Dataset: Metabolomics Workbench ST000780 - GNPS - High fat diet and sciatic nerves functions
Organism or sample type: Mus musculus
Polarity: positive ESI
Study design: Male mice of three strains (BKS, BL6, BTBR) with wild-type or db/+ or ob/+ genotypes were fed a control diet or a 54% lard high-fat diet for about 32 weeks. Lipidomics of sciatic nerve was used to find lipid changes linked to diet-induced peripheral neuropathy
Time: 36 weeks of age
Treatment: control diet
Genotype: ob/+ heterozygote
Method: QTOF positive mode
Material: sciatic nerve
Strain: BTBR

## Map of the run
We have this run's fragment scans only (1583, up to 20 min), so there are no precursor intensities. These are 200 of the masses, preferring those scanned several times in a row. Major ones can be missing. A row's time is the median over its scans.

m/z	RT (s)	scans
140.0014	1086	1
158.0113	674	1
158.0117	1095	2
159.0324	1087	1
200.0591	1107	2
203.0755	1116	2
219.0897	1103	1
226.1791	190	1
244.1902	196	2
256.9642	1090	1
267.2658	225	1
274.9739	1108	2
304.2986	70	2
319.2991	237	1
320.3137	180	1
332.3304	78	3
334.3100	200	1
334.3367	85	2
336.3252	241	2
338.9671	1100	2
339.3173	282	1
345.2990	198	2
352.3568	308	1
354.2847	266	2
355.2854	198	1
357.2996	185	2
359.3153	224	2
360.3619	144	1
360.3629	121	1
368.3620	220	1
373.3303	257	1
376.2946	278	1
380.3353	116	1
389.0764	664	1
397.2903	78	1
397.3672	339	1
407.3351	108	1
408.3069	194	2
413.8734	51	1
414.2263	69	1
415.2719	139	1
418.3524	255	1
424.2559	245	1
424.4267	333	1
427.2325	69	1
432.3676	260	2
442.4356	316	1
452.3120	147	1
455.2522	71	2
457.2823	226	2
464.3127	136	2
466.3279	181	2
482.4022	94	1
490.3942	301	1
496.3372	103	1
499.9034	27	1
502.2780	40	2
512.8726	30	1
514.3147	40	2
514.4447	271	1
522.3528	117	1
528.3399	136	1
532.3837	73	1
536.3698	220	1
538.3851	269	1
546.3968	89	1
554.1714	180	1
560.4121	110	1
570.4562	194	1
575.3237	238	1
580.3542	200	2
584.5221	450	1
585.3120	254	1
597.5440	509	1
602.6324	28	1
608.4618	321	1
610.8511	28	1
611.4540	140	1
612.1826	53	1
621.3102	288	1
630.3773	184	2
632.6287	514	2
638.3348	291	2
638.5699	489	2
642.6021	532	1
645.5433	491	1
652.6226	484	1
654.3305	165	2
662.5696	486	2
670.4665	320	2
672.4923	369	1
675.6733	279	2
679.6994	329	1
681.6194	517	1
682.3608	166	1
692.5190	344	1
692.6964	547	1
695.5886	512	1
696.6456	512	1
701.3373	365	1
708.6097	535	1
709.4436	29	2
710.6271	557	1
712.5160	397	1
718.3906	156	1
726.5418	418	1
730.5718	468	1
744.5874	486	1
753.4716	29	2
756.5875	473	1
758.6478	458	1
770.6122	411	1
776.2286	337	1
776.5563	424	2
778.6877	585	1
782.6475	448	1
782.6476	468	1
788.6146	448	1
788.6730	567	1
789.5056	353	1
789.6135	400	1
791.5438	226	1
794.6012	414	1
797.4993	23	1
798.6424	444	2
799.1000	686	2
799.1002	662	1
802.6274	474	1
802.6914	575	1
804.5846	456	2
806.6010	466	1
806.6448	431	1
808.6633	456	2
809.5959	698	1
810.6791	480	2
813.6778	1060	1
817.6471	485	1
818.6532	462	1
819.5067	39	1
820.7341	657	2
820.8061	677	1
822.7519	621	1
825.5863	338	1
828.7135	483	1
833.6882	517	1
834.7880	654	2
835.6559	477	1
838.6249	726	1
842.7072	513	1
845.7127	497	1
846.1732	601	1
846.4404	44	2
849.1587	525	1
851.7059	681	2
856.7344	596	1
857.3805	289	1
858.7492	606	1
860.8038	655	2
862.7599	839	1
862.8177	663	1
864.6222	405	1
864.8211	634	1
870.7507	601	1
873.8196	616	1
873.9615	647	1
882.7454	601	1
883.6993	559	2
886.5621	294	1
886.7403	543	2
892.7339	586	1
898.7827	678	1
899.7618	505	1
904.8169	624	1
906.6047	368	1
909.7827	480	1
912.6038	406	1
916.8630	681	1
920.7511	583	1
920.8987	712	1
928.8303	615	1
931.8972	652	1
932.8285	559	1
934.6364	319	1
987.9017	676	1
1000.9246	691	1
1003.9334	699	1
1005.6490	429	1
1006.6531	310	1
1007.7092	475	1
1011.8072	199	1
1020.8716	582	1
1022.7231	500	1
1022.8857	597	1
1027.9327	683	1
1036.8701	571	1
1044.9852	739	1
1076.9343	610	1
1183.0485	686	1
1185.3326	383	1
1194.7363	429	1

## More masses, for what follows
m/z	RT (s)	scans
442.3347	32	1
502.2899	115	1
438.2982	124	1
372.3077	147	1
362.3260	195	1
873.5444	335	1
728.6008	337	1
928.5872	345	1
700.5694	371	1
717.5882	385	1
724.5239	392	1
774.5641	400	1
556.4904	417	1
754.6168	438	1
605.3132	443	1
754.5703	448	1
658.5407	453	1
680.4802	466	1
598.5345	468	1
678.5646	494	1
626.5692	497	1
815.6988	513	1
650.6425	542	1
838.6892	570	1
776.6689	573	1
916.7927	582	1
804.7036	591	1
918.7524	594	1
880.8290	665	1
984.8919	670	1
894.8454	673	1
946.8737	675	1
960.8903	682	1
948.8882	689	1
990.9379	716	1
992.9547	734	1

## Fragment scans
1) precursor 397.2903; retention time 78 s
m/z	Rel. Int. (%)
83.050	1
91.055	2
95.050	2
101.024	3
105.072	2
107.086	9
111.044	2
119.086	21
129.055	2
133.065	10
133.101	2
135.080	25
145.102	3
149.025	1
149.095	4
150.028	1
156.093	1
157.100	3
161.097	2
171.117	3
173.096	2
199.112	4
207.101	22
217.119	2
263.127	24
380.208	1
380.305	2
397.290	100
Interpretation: Tentatively the lipid MG 18:0;O (C21H42O5, [M+Na]+). Another ion of the same compound would help confirm this. (p = 0.63).
Annotated peaks: m/z 83.050 C5H7O+; m/z 91.055 C7H7+; m/z 95.050 C6H7O+; m/z 101.024 C4H5O3+; m/z 107.086 C8H11+; m/z 111.044 C6H7O2+; m/z 119.086 C9H11+; m/z 129.055 C6H9O3+; m/z 133.065 C9H9O+; m/z 133.101 C10H13+; m/z 135.080 C9H11O+; m/z 145.102 C11H13+; m/z 149.095 C8H14NaO+; m/z 161.097 C11H13O+; m/z 171.117 C13H15+; m/z 397.290 C21H42NaO5+ (precursor)

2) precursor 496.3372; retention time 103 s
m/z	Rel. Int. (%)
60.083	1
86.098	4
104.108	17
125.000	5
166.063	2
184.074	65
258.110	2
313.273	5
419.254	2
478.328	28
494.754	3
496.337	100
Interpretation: Lipid: LPC 16:0 (C24H50NO7P, [M+H]+).
Annotated peaks: m/z 125.000 C2H6O4P+; m/z 184.074 C5H15NO4P+; m/z 313.273 C19H37O3+ (loss of C5H14NO4P); m/z 478.328 C24H49NO6P+ (loss of H2O); m/z 496.337 C24H51NO7P+ (precursor)

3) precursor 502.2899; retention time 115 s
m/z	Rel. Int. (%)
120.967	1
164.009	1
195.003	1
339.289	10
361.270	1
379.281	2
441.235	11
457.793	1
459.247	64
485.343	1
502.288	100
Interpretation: Lipid LPE 18:1 (C23H46NO7P, [M+Na]+), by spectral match. Compound class: lysophosphatidylethanolamine.
Annotated peaks: m/z 164.009 C2H8NNaO4P+; m/z 195.003 C3H9NaO6P+; m/z 361.270 C21H38NaO3+ (loss of C2H8NO4P); m/z 379.281 C21H40NaO4+ (loss of C2H6NO3P); m/z 441.235 C21H39NaO6P+ (loss of C2H7NO); m/z 459.247 C21H41NaO7P+ (loss of C2H5N); m/z 502.288 C23H46NNaO7P+ (precursor)

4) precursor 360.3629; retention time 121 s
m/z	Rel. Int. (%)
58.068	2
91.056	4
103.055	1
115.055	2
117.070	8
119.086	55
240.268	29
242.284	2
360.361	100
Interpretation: [M]+ of C25H46N; a weak lead is (4-ethylphenyl)methyl-dimethyl-tetradecylazanium, CCCCCCCCCCCCCC[N+](C)(C)Cc1ccc(CC)cc1 or something close to it. (p = 0.62). Likely class: Benzene and substituted derivatives.
Annotated peaks: m/z 117.070 C9H9+; m/z 119.086 C9H11+; m/z 240.268 C16H34N+ (loss of C9H12); m/z 360.361 C25H46N+ (precursor)

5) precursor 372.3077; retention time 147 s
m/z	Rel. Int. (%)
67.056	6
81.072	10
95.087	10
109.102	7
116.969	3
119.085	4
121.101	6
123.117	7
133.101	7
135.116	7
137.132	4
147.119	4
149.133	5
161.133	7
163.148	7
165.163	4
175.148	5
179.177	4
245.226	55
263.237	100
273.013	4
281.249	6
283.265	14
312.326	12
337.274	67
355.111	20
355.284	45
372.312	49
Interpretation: Lipid MG 18:2 (C21H38O4, [M+NH4]+); chains and positions are not fixed. (p = 0.96).
Annotated peaks: m/z 109.102 C8H13+; m/z 119.085 C9H11+; m/z 121.101 C9H13+; m/z 123.117 C9H15+; m/z 133.101 C10H13+; m/z 135.116 C10H15+; m/z 137.132 C10H17+; m/z 149.133 C11H17+; m/z 161.133 C12H17+; m/z 163.148 C12H19+; m/z 175.148 C13H19+; m/z 245.226 C18H29+; m/z 263.237 C18H31O+; m/z 281.249 C18H33O2+ (loss of C3H9NO2); m/z 283.265 C18H35O2+ (loss of C3H7NO2); m/z 337.274 C21H37O3+ (loss of H2O + NH3); m/z 355.284 C21H39O4+ (loss of NH3); m/z 372.312 C21H42NO4+ (precursor)

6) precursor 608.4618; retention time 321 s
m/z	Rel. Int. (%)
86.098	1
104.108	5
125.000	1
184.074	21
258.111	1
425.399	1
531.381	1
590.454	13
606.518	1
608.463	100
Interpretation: LPC 24:0, C32H66NO7P, [M+H]+; lysophosphatidylcholine by its class-specific fragments.
Annotated peaks: m/z 104.108 C5H14NO+; m/z 125.000 C2H6O4P+; m/z 184.074 C5H15NO4P+; m/z 425.399 C27H53O3+ (loss of C5H14NO4P); m/z 590.454 C32H65NO6P+ (loss of H2O); m/z 608.463 C32H67NO7P+ (precursor)

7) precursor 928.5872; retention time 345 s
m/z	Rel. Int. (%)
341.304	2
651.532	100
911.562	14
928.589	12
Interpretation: Tentatively the lipid PI 40:6 (C49H83O13P, [M+NH4]+). (p = 0.58).
Annotated peaks: m/z 911.562 C49H84O13P+ (loss of NH3); m/z 928.589 C49H87NO13P+ (precursor)

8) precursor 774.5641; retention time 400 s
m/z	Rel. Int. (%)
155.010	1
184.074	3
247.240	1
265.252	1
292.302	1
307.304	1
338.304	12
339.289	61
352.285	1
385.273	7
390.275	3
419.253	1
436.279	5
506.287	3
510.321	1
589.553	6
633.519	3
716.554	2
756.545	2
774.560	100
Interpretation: Tentatively the lipid PS O-36:2 (C42H80NO9P, [M+H]+). (p = 0.63).
Annotated peaks: m/z 184.074 C5H15NO4P+; m/z 338.304 C21H40NO2+; m/z 339.289 C21H39O3+; m/z 390.275 C20H41NO4P+; m/z 506.287 C24H45NO8P+; m/z 589.553 C39H73O3+ (loss of C3H8NO6P); m/z 633.519 C36H74O6P+ (loss of C6H7NO3); m/z 774.560 C42H81NO9P+ (precursor)

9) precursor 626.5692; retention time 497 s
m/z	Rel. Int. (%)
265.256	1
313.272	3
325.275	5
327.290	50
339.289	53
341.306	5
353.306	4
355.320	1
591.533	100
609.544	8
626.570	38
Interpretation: Lipid: DG 17:0_18:1 (C38H72O5, [M+NH4]+). Double-bond positions are not determined.
Annotated peaks: m/z 325.275 C20H37O3+; m/z 327.290 C20H39O3+; m/z 339.289 C21H39O3+; m/z 341.306 C21H41O3+; m/z 591.533 C38H71O4+ (loss of H2O + NH3); m/z 609.544 C38H73O5+ (loss of NH3); m/z 626.570 C38H76NO5+ (precursor)

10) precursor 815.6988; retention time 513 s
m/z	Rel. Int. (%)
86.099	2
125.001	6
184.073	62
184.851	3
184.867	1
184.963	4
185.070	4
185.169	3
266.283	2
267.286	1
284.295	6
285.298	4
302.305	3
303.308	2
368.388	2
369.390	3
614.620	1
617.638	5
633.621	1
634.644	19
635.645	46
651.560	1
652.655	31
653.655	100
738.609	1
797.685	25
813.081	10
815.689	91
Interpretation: Fragments are those of a sphingomyelin. Mass fits SM 42:1;O2, C47H95N2O6P, as [M+H]+.
Annotated peaks: m/z 125.001 C2H6O4P+; m/z 184.073 C5H15NO4P+; m/z 185.070 C4H14N2O4P+; m/z 284.295 C18H38NO+; m/z 617.638 C41H81N2O+ (loss of C6H15O5P); m/z 797.685 C47H94N2O5P+ (loss of H2O)

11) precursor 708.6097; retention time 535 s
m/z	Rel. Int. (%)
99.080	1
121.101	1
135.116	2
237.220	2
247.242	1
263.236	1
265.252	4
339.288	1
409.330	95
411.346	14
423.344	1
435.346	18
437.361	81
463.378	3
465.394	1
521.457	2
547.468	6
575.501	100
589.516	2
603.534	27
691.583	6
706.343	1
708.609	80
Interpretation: Level 3: TG 40:2 | C43H78O6 | [M+NH4]+. Only the total of carbons and double bonds is known.
Annotated peaks: m/z 265.252 C18H33O+; m/z 409.330 C25H45O4+; m/z 411.346 C25H47O4+; m/z 435.346 C27H47O4+; m/z 437.361 C27H49O4+; m/z 575.501 C37H67O4+ (loss of C6H15NO2); m/z 603.534 C39H71O4+ (loss of C4H11NO2); m/z 691.583 C43H79O6+ (loss of NH3); m/z 708.609 C43H82NO6+ (precursor)

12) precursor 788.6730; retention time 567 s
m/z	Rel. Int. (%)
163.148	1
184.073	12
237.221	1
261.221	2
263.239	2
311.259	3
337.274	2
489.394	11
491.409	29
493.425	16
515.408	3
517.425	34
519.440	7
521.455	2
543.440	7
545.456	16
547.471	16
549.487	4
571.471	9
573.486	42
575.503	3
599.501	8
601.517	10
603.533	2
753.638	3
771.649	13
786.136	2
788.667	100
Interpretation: [M+NH4]+ of TG 46:4, C49H86O6 (rule-based lipid annotation).
Annotated peaks: m/z 261.221 C18H29O+; m/z 311.259 C19H35O3+; m/z 337.274 C21H37O3+; m/z 489.394 C31H53O4+; m/z 491.409 C31H55O4+; m/z 493.425 C31H57O4+; m/z 515.408 C33H55O4+; m/z 517.425 C33H57O4+; m/z 519.440 C33H59O4+; m/z 543.440 C35H59O4+; m/z 545.456 C35H61O4+; m/z 547.471 C35H63O4+; m/z 549.487 C35H65O4+; m/z 571.471 C37H63O4+; m/z 573.486 C37H65O4+; m/z 575.503 C37H67O4+; m/z 599.501 C39H67O4+ (loss of C10H23NO2); m/z 601.517 C39H69O4+ (loss of C10H21NO2); m/z 603.533 C39H71O4+ (loss of C10H19NO2); m/z 753.638 C49H85O5+ (loss of H2O + NH3); m/z 771.649 C49H87O6+ (loss of NH3)

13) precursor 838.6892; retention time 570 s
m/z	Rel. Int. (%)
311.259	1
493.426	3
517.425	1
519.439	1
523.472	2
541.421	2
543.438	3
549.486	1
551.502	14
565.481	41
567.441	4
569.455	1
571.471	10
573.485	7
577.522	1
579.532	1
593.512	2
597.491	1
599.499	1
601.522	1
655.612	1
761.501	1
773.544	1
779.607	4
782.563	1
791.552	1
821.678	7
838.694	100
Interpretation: Lipid: TG 50:7 (C53H88O6, [M+NH4]+).
Annotated peaks: m/z 493.426 C31H57O4+; m/z 543.438 C35H59O4+; m/z 551.502 C35H67O4+; m/z 565.481 C35H65O5+; m/z 567.441 C37H59O4+; m/z 571.471 C37H63O4+; m/z 573.485 C37H65O4+; m/z 593.512 C37H69O5+; m/z 838.694 C53H92NO6+ (precursor)

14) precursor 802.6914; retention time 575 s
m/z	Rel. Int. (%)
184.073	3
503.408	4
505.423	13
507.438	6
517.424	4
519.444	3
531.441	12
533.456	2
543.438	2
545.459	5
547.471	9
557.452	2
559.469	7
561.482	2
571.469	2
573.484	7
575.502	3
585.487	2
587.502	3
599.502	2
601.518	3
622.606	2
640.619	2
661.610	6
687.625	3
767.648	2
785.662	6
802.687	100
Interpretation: Level 3: TG 47:4 | C50H88O6 | [M+NH4]+.
Annotated peaks: m/z 503.408 C32H55O4+; m/z 505.423 C32H57O4+; m/z 507.438 C32H59O4+; m/z 517.424 C33H57O4+; m/z 519.444 C33H59O4+; m/z 531.441 C34H59O4+; m/z 533.456 C34H61O4+; m/z 543.438 C35H59O4+; m/z 545.459 C35H61O4+; m/z 547.471 C35H63O4+; m/z 559.469 C36H63O4+; m/z 571.469 C37H63O4+; m/z 573.484 C37H65O4+; m/z 575.502 C37H67O4+; m/z 585.487 C38H65O4+; m/z 587.502 C38H67O4+; m/z 599.502 C39H67O4+; m/z 601.518 C39H69O4+; m/z 622.606 C44H78O+•; m/z 640.619 C44H80O2+•; m/z 661.610 C43H81O4+ (loss of C7H11NO2); m/z 687.625 C45H83O4+ (loss of C5H9NO2); m/z 785.662 C50H89O6+ (loss of NH3); m/z 802.687 C50H92NO6+ (precursor)

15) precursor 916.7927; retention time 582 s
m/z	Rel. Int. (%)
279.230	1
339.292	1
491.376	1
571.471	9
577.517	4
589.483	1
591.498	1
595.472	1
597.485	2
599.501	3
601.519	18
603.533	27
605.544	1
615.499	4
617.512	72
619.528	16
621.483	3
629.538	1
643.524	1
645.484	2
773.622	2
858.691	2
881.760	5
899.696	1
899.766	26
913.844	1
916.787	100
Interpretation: C57H102O7, [M+NH4]+: TG 54:4;O or an isomer (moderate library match). Sum composition; the individual chains are not resolved. Compound class: triacylglycerol.
Annotated peaks: m/z 599.501 C39H67O4+; m/z 603.533 C39H71O4+; m/z 617.512 C39H69O5+; m/z 881.760 C57H101O6+ (loss of H2O + NH3); m/z 899.766 C57H103O7+ (loss of NH3); m/z 916.787 C57H106NO7+ (precursor)

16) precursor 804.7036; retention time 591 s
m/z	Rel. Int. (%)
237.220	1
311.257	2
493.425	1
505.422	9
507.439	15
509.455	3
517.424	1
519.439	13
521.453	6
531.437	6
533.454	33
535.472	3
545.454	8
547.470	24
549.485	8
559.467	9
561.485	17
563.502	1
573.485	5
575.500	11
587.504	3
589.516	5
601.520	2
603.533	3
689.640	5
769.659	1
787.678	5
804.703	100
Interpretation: [M+NH4]+ of TG 47:3, C50H90O6 (rule-based lipid annotation).
Annotated peaks: m/z 311.257 C19H35O3+; m/z 505.422 C32H57O4+; m/z 507.439 C32H59O4+; m/z 509.455 C32H61O4+; m/z 519.439 C33H59O4+; m/z 533.454 C34H61O4+; m/z 535.472 C34H63O4+; m/z 545.454 C35H61O4+; m/z 547.470 C35H63O4+; m/z 549.485 C35H65O4+; m/z 561.485 C36H65O4+; m/z 573.485 C37H65O4+; m/z 587.504 C38H67O4+; m/z 589.516 C38H69O4+; m/z 601.520 C39H69O4+; m/z 603.533 C39H71O4+; m/z 787.678 C50H91O6+ (loss of NH3); m/z 804.703 C50H94NO6+ (precursor)

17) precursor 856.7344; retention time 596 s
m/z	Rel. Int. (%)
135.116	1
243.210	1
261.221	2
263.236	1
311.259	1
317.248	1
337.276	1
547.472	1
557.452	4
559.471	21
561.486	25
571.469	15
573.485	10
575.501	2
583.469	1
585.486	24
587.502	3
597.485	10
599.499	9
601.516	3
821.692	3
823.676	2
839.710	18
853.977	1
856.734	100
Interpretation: Lipid: TG 51:5 (C54H94O6, [M+NH4]+).
Annotated peaks: m/z 261.221 C18H29O+; m/z 337.276 C21H37O3+; m/z 547.472 C35H63O4+; m/z 559.471 C36H63O4+; m/z 561.486 C36H65O4+; m/z 571.469 C37H63O4+; m/z 573.485 C37H65O4+; m/z 575.501 C37H67O4+; m/z 585.486 C38H65O4+; m/z 587.502 C38H67O4+; m/z 597.485 C39H65O4+; m/z 601.516 C39H69O4+; m/z 839.710 C54H95O6+ (loss of NH3); m/z 856.734 C54H98NO6+ (precursor)

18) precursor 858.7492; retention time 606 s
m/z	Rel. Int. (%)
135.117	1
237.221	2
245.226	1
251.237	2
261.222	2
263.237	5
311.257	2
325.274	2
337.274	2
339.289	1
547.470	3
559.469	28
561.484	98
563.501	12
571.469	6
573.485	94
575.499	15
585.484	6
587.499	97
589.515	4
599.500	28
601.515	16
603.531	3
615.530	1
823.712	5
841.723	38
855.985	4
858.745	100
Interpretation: [M+NH4]+ of TG 51:4, C54H96O6 (rule-based lipid annotation). Only the total of carbons and double bonds is known.
Annotated peaks: m/z 263.237 C18H31O+; m/z 559.469 C36H63O4+; m/z 561.484 C36H65O4+; m/z 563.501 C36H67O4+; m/z 571.469 C37H63O4+; m/z 573.485 C37H65O4+; m/z 585.484 C38H65O4+; m/z 599.500 C39H67O4+; m/z 601.515 C39H69O4+; m/z 841.723 C54H97O6+ (loss of NH3); m/z 858.745 C54H100NO6+ (precursor)

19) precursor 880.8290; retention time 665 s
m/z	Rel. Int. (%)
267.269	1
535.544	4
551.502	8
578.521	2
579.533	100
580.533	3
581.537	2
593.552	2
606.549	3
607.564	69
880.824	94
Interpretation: [M+NH4]+ of TG 52:0, C55H106O6 (rule-based lipid annotation). Sum composition; the individual chains are not resolved.
Annotated peaks: m/z 551.502 C35H67O4+; m/z 579.533 C37H71O4+; m/z 607.564 C39H75O4+; m/z 880.824 C55H110NO6+ (precursor)

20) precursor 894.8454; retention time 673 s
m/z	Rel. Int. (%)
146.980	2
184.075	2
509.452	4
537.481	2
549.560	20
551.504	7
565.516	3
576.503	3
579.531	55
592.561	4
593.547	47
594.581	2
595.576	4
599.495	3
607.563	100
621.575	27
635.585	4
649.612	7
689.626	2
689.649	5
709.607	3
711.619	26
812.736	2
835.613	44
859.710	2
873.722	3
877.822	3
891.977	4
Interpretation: Lipid: TG 53:0 (C56H108O6, [M+NH4]+).
Annotated peaks: m/z 549.560 C37H73O2+; m/z 551.504 C35H67O4+; m/z 579.531 C37H71O4+; m/z 593.547 C38H73O4+; m/z 607.563 C39H75O4+; m/z 649.612 C42H81O4+

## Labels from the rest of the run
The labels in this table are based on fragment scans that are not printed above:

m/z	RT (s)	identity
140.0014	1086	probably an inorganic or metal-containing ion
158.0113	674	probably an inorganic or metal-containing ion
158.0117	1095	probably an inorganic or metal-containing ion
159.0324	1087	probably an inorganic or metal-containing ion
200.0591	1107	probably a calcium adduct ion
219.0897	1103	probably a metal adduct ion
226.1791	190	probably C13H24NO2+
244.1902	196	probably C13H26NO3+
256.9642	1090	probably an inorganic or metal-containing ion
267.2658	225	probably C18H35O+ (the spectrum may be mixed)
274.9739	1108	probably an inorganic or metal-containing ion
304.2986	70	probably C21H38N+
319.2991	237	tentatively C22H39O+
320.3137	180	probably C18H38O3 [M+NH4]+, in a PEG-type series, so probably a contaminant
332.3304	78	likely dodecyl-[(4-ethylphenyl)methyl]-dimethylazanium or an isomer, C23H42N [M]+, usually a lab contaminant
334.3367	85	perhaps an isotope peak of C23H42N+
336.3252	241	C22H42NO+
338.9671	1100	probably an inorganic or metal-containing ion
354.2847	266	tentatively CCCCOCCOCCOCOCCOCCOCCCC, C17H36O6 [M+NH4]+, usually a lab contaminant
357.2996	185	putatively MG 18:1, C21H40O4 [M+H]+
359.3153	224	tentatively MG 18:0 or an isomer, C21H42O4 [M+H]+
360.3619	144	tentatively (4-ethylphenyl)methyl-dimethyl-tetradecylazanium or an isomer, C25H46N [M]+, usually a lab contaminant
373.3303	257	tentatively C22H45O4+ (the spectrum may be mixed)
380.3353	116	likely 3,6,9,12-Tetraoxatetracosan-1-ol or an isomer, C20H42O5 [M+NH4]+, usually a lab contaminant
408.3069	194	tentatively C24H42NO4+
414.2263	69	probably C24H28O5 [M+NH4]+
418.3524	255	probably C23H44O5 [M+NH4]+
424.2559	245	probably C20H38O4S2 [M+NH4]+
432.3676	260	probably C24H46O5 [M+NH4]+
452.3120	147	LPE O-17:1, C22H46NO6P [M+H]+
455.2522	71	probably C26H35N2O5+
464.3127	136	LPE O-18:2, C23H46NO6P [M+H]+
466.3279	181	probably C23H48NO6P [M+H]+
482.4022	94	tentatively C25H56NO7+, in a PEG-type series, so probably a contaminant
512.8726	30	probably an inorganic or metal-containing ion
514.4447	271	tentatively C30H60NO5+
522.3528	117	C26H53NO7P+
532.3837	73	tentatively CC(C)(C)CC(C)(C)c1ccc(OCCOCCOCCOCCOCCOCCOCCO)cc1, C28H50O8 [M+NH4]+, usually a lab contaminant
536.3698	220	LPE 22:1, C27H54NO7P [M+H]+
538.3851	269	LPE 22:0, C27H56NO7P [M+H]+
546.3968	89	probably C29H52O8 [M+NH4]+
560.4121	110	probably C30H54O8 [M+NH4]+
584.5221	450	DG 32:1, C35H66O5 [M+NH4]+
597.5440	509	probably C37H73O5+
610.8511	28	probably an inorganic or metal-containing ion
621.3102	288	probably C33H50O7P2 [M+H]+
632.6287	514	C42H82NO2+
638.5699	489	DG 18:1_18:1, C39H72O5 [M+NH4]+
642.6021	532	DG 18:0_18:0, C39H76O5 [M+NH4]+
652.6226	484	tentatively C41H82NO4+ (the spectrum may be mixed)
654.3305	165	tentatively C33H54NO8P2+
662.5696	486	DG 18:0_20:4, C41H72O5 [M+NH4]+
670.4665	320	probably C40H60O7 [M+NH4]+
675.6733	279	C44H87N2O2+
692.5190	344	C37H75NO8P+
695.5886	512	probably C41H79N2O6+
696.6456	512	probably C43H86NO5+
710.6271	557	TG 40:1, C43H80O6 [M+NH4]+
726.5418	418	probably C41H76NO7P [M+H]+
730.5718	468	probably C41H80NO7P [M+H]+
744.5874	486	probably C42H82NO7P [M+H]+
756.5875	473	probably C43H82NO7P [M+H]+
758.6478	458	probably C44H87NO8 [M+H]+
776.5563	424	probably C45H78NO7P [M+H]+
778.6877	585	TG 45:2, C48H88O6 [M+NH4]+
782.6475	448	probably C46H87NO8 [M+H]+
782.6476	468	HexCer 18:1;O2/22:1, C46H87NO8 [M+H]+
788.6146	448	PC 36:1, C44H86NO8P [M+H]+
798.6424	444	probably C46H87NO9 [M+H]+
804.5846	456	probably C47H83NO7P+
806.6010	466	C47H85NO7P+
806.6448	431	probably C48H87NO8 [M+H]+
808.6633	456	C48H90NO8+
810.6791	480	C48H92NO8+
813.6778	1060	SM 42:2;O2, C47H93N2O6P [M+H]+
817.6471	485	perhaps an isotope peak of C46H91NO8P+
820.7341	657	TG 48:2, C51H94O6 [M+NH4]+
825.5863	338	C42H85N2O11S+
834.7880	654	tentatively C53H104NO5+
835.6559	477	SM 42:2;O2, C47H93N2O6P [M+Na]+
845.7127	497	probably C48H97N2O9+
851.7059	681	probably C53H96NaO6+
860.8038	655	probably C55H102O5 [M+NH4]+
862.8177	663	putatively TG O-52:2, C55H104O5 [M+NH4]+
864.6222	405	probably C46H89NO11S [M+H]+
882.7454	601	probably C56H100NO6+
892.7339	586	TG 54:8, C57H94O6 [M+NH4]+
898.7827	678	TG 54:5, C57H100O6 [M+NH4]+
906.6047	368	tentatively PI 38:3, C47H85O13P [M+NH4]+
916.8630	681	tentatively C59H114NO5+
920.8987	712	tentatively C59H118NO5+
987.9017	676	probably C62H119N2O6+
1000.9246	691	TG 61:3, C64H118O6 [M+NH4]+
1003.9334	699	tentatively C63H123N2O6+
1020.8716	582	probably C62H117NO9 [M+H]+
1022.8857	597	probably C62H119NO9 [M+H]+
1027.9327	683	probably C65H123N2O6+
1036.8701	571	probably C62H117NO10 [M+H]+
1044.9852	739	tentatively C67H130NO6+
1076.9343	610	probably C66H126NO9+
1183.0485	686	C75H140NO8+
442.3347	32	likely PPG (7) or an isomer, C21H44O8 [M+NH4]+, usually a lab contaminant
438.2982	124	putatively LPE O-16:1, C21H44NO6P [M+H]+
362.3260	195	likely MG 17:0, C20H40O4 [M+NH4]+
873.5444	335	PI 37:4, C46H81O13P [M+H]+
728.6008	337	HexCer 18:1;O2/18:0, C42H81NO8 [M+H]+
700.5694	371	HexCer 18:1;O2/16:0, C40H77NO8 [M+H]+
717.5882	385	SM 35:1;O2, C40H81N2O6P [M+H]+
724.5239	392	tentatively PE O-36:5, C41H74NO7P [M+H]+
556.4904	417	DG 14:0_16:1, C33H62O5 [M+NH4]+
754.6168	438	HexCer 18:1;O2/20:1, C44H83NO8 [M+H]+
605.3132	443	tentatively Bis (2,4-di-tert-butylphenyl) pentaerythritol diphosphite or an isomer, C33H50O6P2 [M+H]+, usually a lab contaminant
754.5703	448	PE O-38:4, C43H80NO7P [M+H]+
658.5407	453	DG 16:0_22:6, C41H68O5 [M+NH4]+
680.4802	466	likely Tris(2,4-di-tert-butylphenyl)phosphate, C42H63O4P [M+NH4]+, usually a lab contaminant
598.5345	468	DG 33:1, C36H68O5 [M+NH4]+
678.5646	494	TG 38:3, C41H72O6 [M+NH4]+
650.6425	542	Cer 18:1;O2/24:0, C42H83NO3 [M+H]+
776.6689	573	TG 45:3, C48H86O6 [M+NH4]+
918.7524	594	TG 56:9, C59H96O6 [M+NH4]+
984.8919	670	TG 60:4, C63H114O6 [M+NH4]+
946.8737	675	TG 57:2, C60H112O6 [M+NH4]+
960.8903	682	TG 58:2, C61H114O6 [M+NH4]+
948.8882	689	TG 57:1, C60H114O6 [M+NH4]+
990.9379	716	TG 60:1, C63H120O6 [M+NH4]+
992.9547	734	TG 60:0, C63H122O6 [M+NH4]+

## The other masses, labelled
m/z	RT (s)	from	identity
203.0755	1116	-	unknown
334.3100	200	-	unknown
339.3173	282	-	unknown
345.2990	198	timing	probably [M+H]+ of the molecule that gives 362.3260 (likely MG 17:0)
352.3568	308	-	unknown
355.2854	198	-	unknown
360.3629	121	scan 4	tentatively (4-ethylphenyl)methyl-dimethyl-tetradecylazanium or an isomer, C25H46N [M]+, usually a lab contaminant
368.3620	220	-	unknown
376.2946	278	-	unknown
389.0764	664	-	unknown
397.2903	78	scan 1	tentatively MG 18:0;O, C21H42O5 [M+Na]+
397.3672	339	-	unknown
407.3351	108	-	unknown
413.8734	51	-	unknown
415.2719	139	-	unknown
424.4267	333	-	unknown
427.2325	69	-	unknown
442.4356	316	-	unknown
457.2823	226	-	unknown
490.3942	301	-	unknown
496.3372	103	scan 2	LPC 16:0, C24H50NO7P [M+H]+
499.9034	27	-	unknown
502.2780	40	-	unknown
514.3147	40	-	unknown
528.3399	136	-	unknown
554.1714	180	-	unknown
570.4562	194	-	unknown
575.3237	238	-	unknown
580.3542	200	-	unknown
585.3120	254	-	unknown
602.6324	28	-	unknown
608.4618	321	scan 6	LPC 24:0, C32H66NO7P [M+H]+
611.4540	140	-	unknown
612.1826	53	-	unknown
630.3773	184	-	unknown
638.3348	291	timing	probably [M+NH4]+ of the molecule that gives 621.3102 (C33H50O7P2)
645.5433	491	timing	probably [M+H]+ of the molecule that gives 662.5696 (DG 18:0_20:4)
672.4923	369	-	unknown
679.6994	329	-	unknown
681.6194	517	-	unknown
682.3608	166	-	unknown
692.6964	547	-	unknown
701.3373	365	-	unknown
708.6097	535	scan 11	TG 40:2, C43H78O6 [M+NH4]+
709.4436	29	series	likely a PEG-type polymer or detergent, in a series 44.026 Da apart in neutral mass
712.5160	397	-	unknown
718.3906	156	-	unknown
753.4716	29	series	likely a PEG-type polymer or detergent, in a series 44.026 Da apart in neutral mass
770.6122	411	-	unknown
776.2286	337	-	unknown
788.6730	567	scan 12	TG 46:4, C49H86O6 [M+NH4]+
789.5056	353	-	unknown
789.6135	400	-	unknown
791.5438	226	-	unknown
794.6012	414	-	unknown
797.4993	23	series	likely a PEG-type polymer or detergent, in a series 44.026 Da apart in neutral mass
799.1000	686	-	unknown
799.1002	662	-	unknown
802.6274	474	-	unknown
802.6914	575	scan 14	TG 47:4, C50H88O6 [M+NH4]+
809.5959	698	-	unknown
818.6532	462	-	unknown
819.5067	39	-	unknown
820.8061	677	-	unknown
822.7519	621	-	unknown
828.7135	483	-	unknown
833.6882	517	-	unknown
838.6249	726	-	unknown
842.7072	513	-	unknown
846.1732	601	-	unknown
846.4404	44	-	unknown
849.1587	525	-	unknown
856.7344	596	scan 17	TG 51:5, C54H94O6 [M+NH4]+
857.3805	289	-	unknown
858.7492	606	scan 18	TG 51:4, C54H96O6 [M+NH4]+
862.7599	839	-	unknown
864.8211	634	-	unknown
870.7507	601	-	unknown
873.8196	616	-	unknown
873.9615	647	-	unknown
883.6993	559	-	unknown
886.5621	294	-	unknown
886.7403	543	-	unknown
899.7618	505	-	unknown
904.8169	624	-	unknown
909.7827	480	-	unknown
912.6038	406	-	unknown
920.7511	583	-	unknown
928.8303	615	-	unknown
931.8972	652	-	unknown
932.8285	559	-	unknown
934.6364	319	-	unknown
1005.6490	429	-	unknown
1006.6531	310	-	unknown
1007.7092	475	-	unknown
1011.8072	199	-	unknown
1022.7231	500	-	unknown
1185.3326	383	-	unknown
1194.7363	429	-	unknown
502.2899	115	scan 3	putatively LPE 18:1, C23H46NO7P [M+Na]+
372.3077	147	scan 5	MG 18:2, C21H38O4 [M+NH4]+
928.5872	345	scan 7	tentatively PI 40:6, C49H83O13P [M+NH4]+
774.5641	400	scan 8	tentatively PS O-36:2, C42H80NO9P [M+H]+
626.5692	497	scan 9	DG 17:0_18:1, C38H72O5 [M+NH4]+
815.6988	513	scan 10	SM 42:1;O2, C47H95N2O6P [M+H]+
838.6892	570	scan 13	TG 50:7, C53H88O6 [M+NH4]+
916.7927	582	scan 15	tentatively TG 54:4;O or an isomer, C57H102O7 [M+NH4]+
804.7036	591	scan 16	TG 47:3, C50H90O6 [M+NH4]+
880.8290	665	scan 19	TG 52:0, C55H106O6 [M+NH4]+
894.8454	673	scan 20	TG 53:0, C56H108O6 [M+NH4]+

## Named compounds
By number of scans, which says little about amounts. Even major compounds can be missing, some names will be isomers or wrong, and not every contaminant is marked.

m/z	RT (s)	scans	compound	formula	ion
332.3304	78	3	likely dodecyl-[(4-ethylphenyl)methyl]-dimethylazanium or an isomer, usually a lab contaminant	C23H42N	[M]+
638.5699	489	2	DG 18:1_18:1	C39H72O5	[M+NH4]+
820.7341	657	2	TG 48:2	C51H94O6	[M+NH4]+
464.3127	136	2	LPE O-18:2	C23H46NO6P	[M+H]+
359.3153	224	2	tentatively MG 18:0 or an isomer	C21H42O4	[M+H]+
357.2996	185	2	putatively MG 18:1	C21H40O4	[M+H]+
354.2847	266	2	tentatively CCCCOCCOCCOCOCCOCCOCCCC, usually a lab contaminant	C17H36O6	[M+NH4]+
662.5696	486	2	DG 18:0_20:4	C41H72O5	[M+NH4]+
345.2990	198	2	likely MG 17:0	C20H40O4	probably [M+H]+
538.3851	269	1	LPE 22:0	C27H56NO7P	[M+H]+
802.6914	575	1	TG 47:4	C50H88O6	[M+NH4]+
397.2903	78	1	tentatively MG 18:0;O	C21H42O5	[M+Na]+
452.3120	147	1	LPE O-17:1	C22H46NO6P	[M+H]+
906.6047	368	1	tentatively PI 38:3	C47H85O13P	[M+NH4]+
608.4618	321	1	LPC 24:0	C32H66NO7P	[M+H]+
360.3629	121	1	tentatively (4-ethylphenyl)methyl-dimethyl-tetradecylazanium or an isomer, usually a lab contaminant	C25H46N	[M]+
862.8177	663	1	putatively TG O-52:2	C55H104O5	[M+NH4]+
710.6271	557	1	TG 40:1	C43H80O6	[M+NH4]+
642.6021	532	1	DG 18:0_18:0	C39H76O5	[M+NH4]+
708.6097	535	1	TG 40:2	C43H78O6	[M+NH4]+
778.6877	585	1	TG 45:2	C48H88O6	[M+NH4]+
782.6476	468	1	HexCer 18:1;O2/22:1	C46H87NO8	[M+H]+
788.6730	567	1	TG 46:4	C49H86O6	[M+NH4]+
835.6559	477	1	SM 42:2;O2	C47H93N2O6P	[M+Na]+
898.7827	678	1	TG 54:5	C57H100O6	[M+NH4]+
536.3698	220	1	LPE 22:1	C27H54NO7P	[M+H]+
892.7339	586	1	TG 54:8	C57H94O6	[M+NH4]+
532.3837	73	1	tentatively CC(C)(C)CC(C)(C)c1ccc(OCCOCCOCCOCCOCCOCCOCCO)cc1, usually a lab contaminant	C28H50O8	[M+NH4]+
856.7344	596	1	TG 51:5	C54H94O6	[M+NH4]+
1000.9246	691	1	TG 61:3	C64H118O6	[M+NH4]+
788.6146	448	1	PC 36:1	C44H86NO8P	[M+H]+
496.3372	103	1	LPC 16:0	C24H50NO7P	[M+H]+
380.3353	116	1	likely 3,6,9,12-Tetraoxatetracosan-1-ol or an isomer, usually a lab contaminant	C20H42O5	[M+NH4]+
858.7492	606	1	TG 51:4	C54H96O6	[M+NH4]+
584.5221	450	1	DG 32:1	C35H66O5	[M+NH4]+
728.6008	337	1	HexCer 18:1;O2/18:0	C42H81NO8	[M+H]+
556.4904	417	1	DG 14:0_16:1	C33H62O5	[M+NH4]+
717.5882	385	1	SM 35:1;O2	C40H81N2O6P	[M+H]+
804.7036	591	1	TG 47:3	C50H90O6	[M+NH4]+
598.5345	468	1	DG 33:1	C36H68O5	[M+NH4]+
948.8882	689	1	TG 57:1	C60H114O6	[M+NH4]+
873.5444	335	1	PI 37:4	C46H81O13P	[M+H]+
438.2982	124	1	putatively LPE O-16:1	C21H44NO6P	[M+H]+
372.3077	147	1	MG 18:2	C21H38O4	[M+NH4]+
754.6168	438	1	HexCer 18:1;O2/20:1	C44H83NO8	[M+H]+
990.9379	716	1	TG 60:1	C63H120O6	[M+NH4]+
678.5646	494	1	TG 38:3	C41H72O6	[M+NH4]+
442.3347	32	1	likely PPG (7) or an isomer, usually a lab contaminant	C21H44O8	[M+NH4]+
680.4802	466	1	likely Tris(2,4-di-tert-butylphenyl)phosphate, usually a lab contaminant	C42H63O4P	[M+NH4]+
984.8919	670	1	TG 60:4	C63H114O6	[M+NH4]+
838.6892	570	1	TG 50:7	C53H88O6	[M+NH4]+
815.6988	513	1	SM 42:1;O2	C47H95N2O6P	[M+H]+
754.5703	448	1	PE O-38:4	C43H80NO7P	[M+H]+
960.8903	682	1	TG 58:2	C61H114O6	[M+NH4]+
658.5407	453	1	DG 16:0_22:6	C41H68O5	[M+NH4]+
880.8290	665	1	TG 52:0	C55H106O6	[M+NH4]+
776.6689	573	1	TG 45:3	C48H86O6	[M+NH4]+
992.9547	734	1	TG 60:0	C63H122O6	[M+NH4]+
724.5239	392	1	tentatively PE O-36:5	C41H74NO7P	[M+H]+
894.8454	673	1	TG 53:0	C56H108O6	[M+NH4]+
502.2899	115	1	putatively LPE 18:1	C23H46NO7P	[M+Na]+
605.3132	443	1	tentatively Bis (2,4-di-tert-butylphenyl) pentaerythritol diphosphite or an isomer, usually a lab contaminant	C33H50O6P2	[M+H]+
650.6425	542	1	Cer 18:1;O2/24:0	C42H83NO3	[M+H]+
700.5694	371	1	HexCer 18:1;O2/16:0	C40H77NO8	[M+H]+
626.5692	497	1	DG 17:0_18:1	C38H72O5	[M+NH4]+
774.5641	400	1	tentatively PS O-36:2	C42H80NO9P	[M+H]+
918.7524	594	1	TG 56:9	C59H96O6	[M+NH4]+
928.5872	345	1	tentatively PI 40:6	C49H83O13P	[M+NH4]+
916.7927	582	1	tentatively TG 54:4;O or an isomer	C57H102O7	[M+NH4]+
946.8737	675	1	TG 57:2	C60H112O6	[M+NH4]+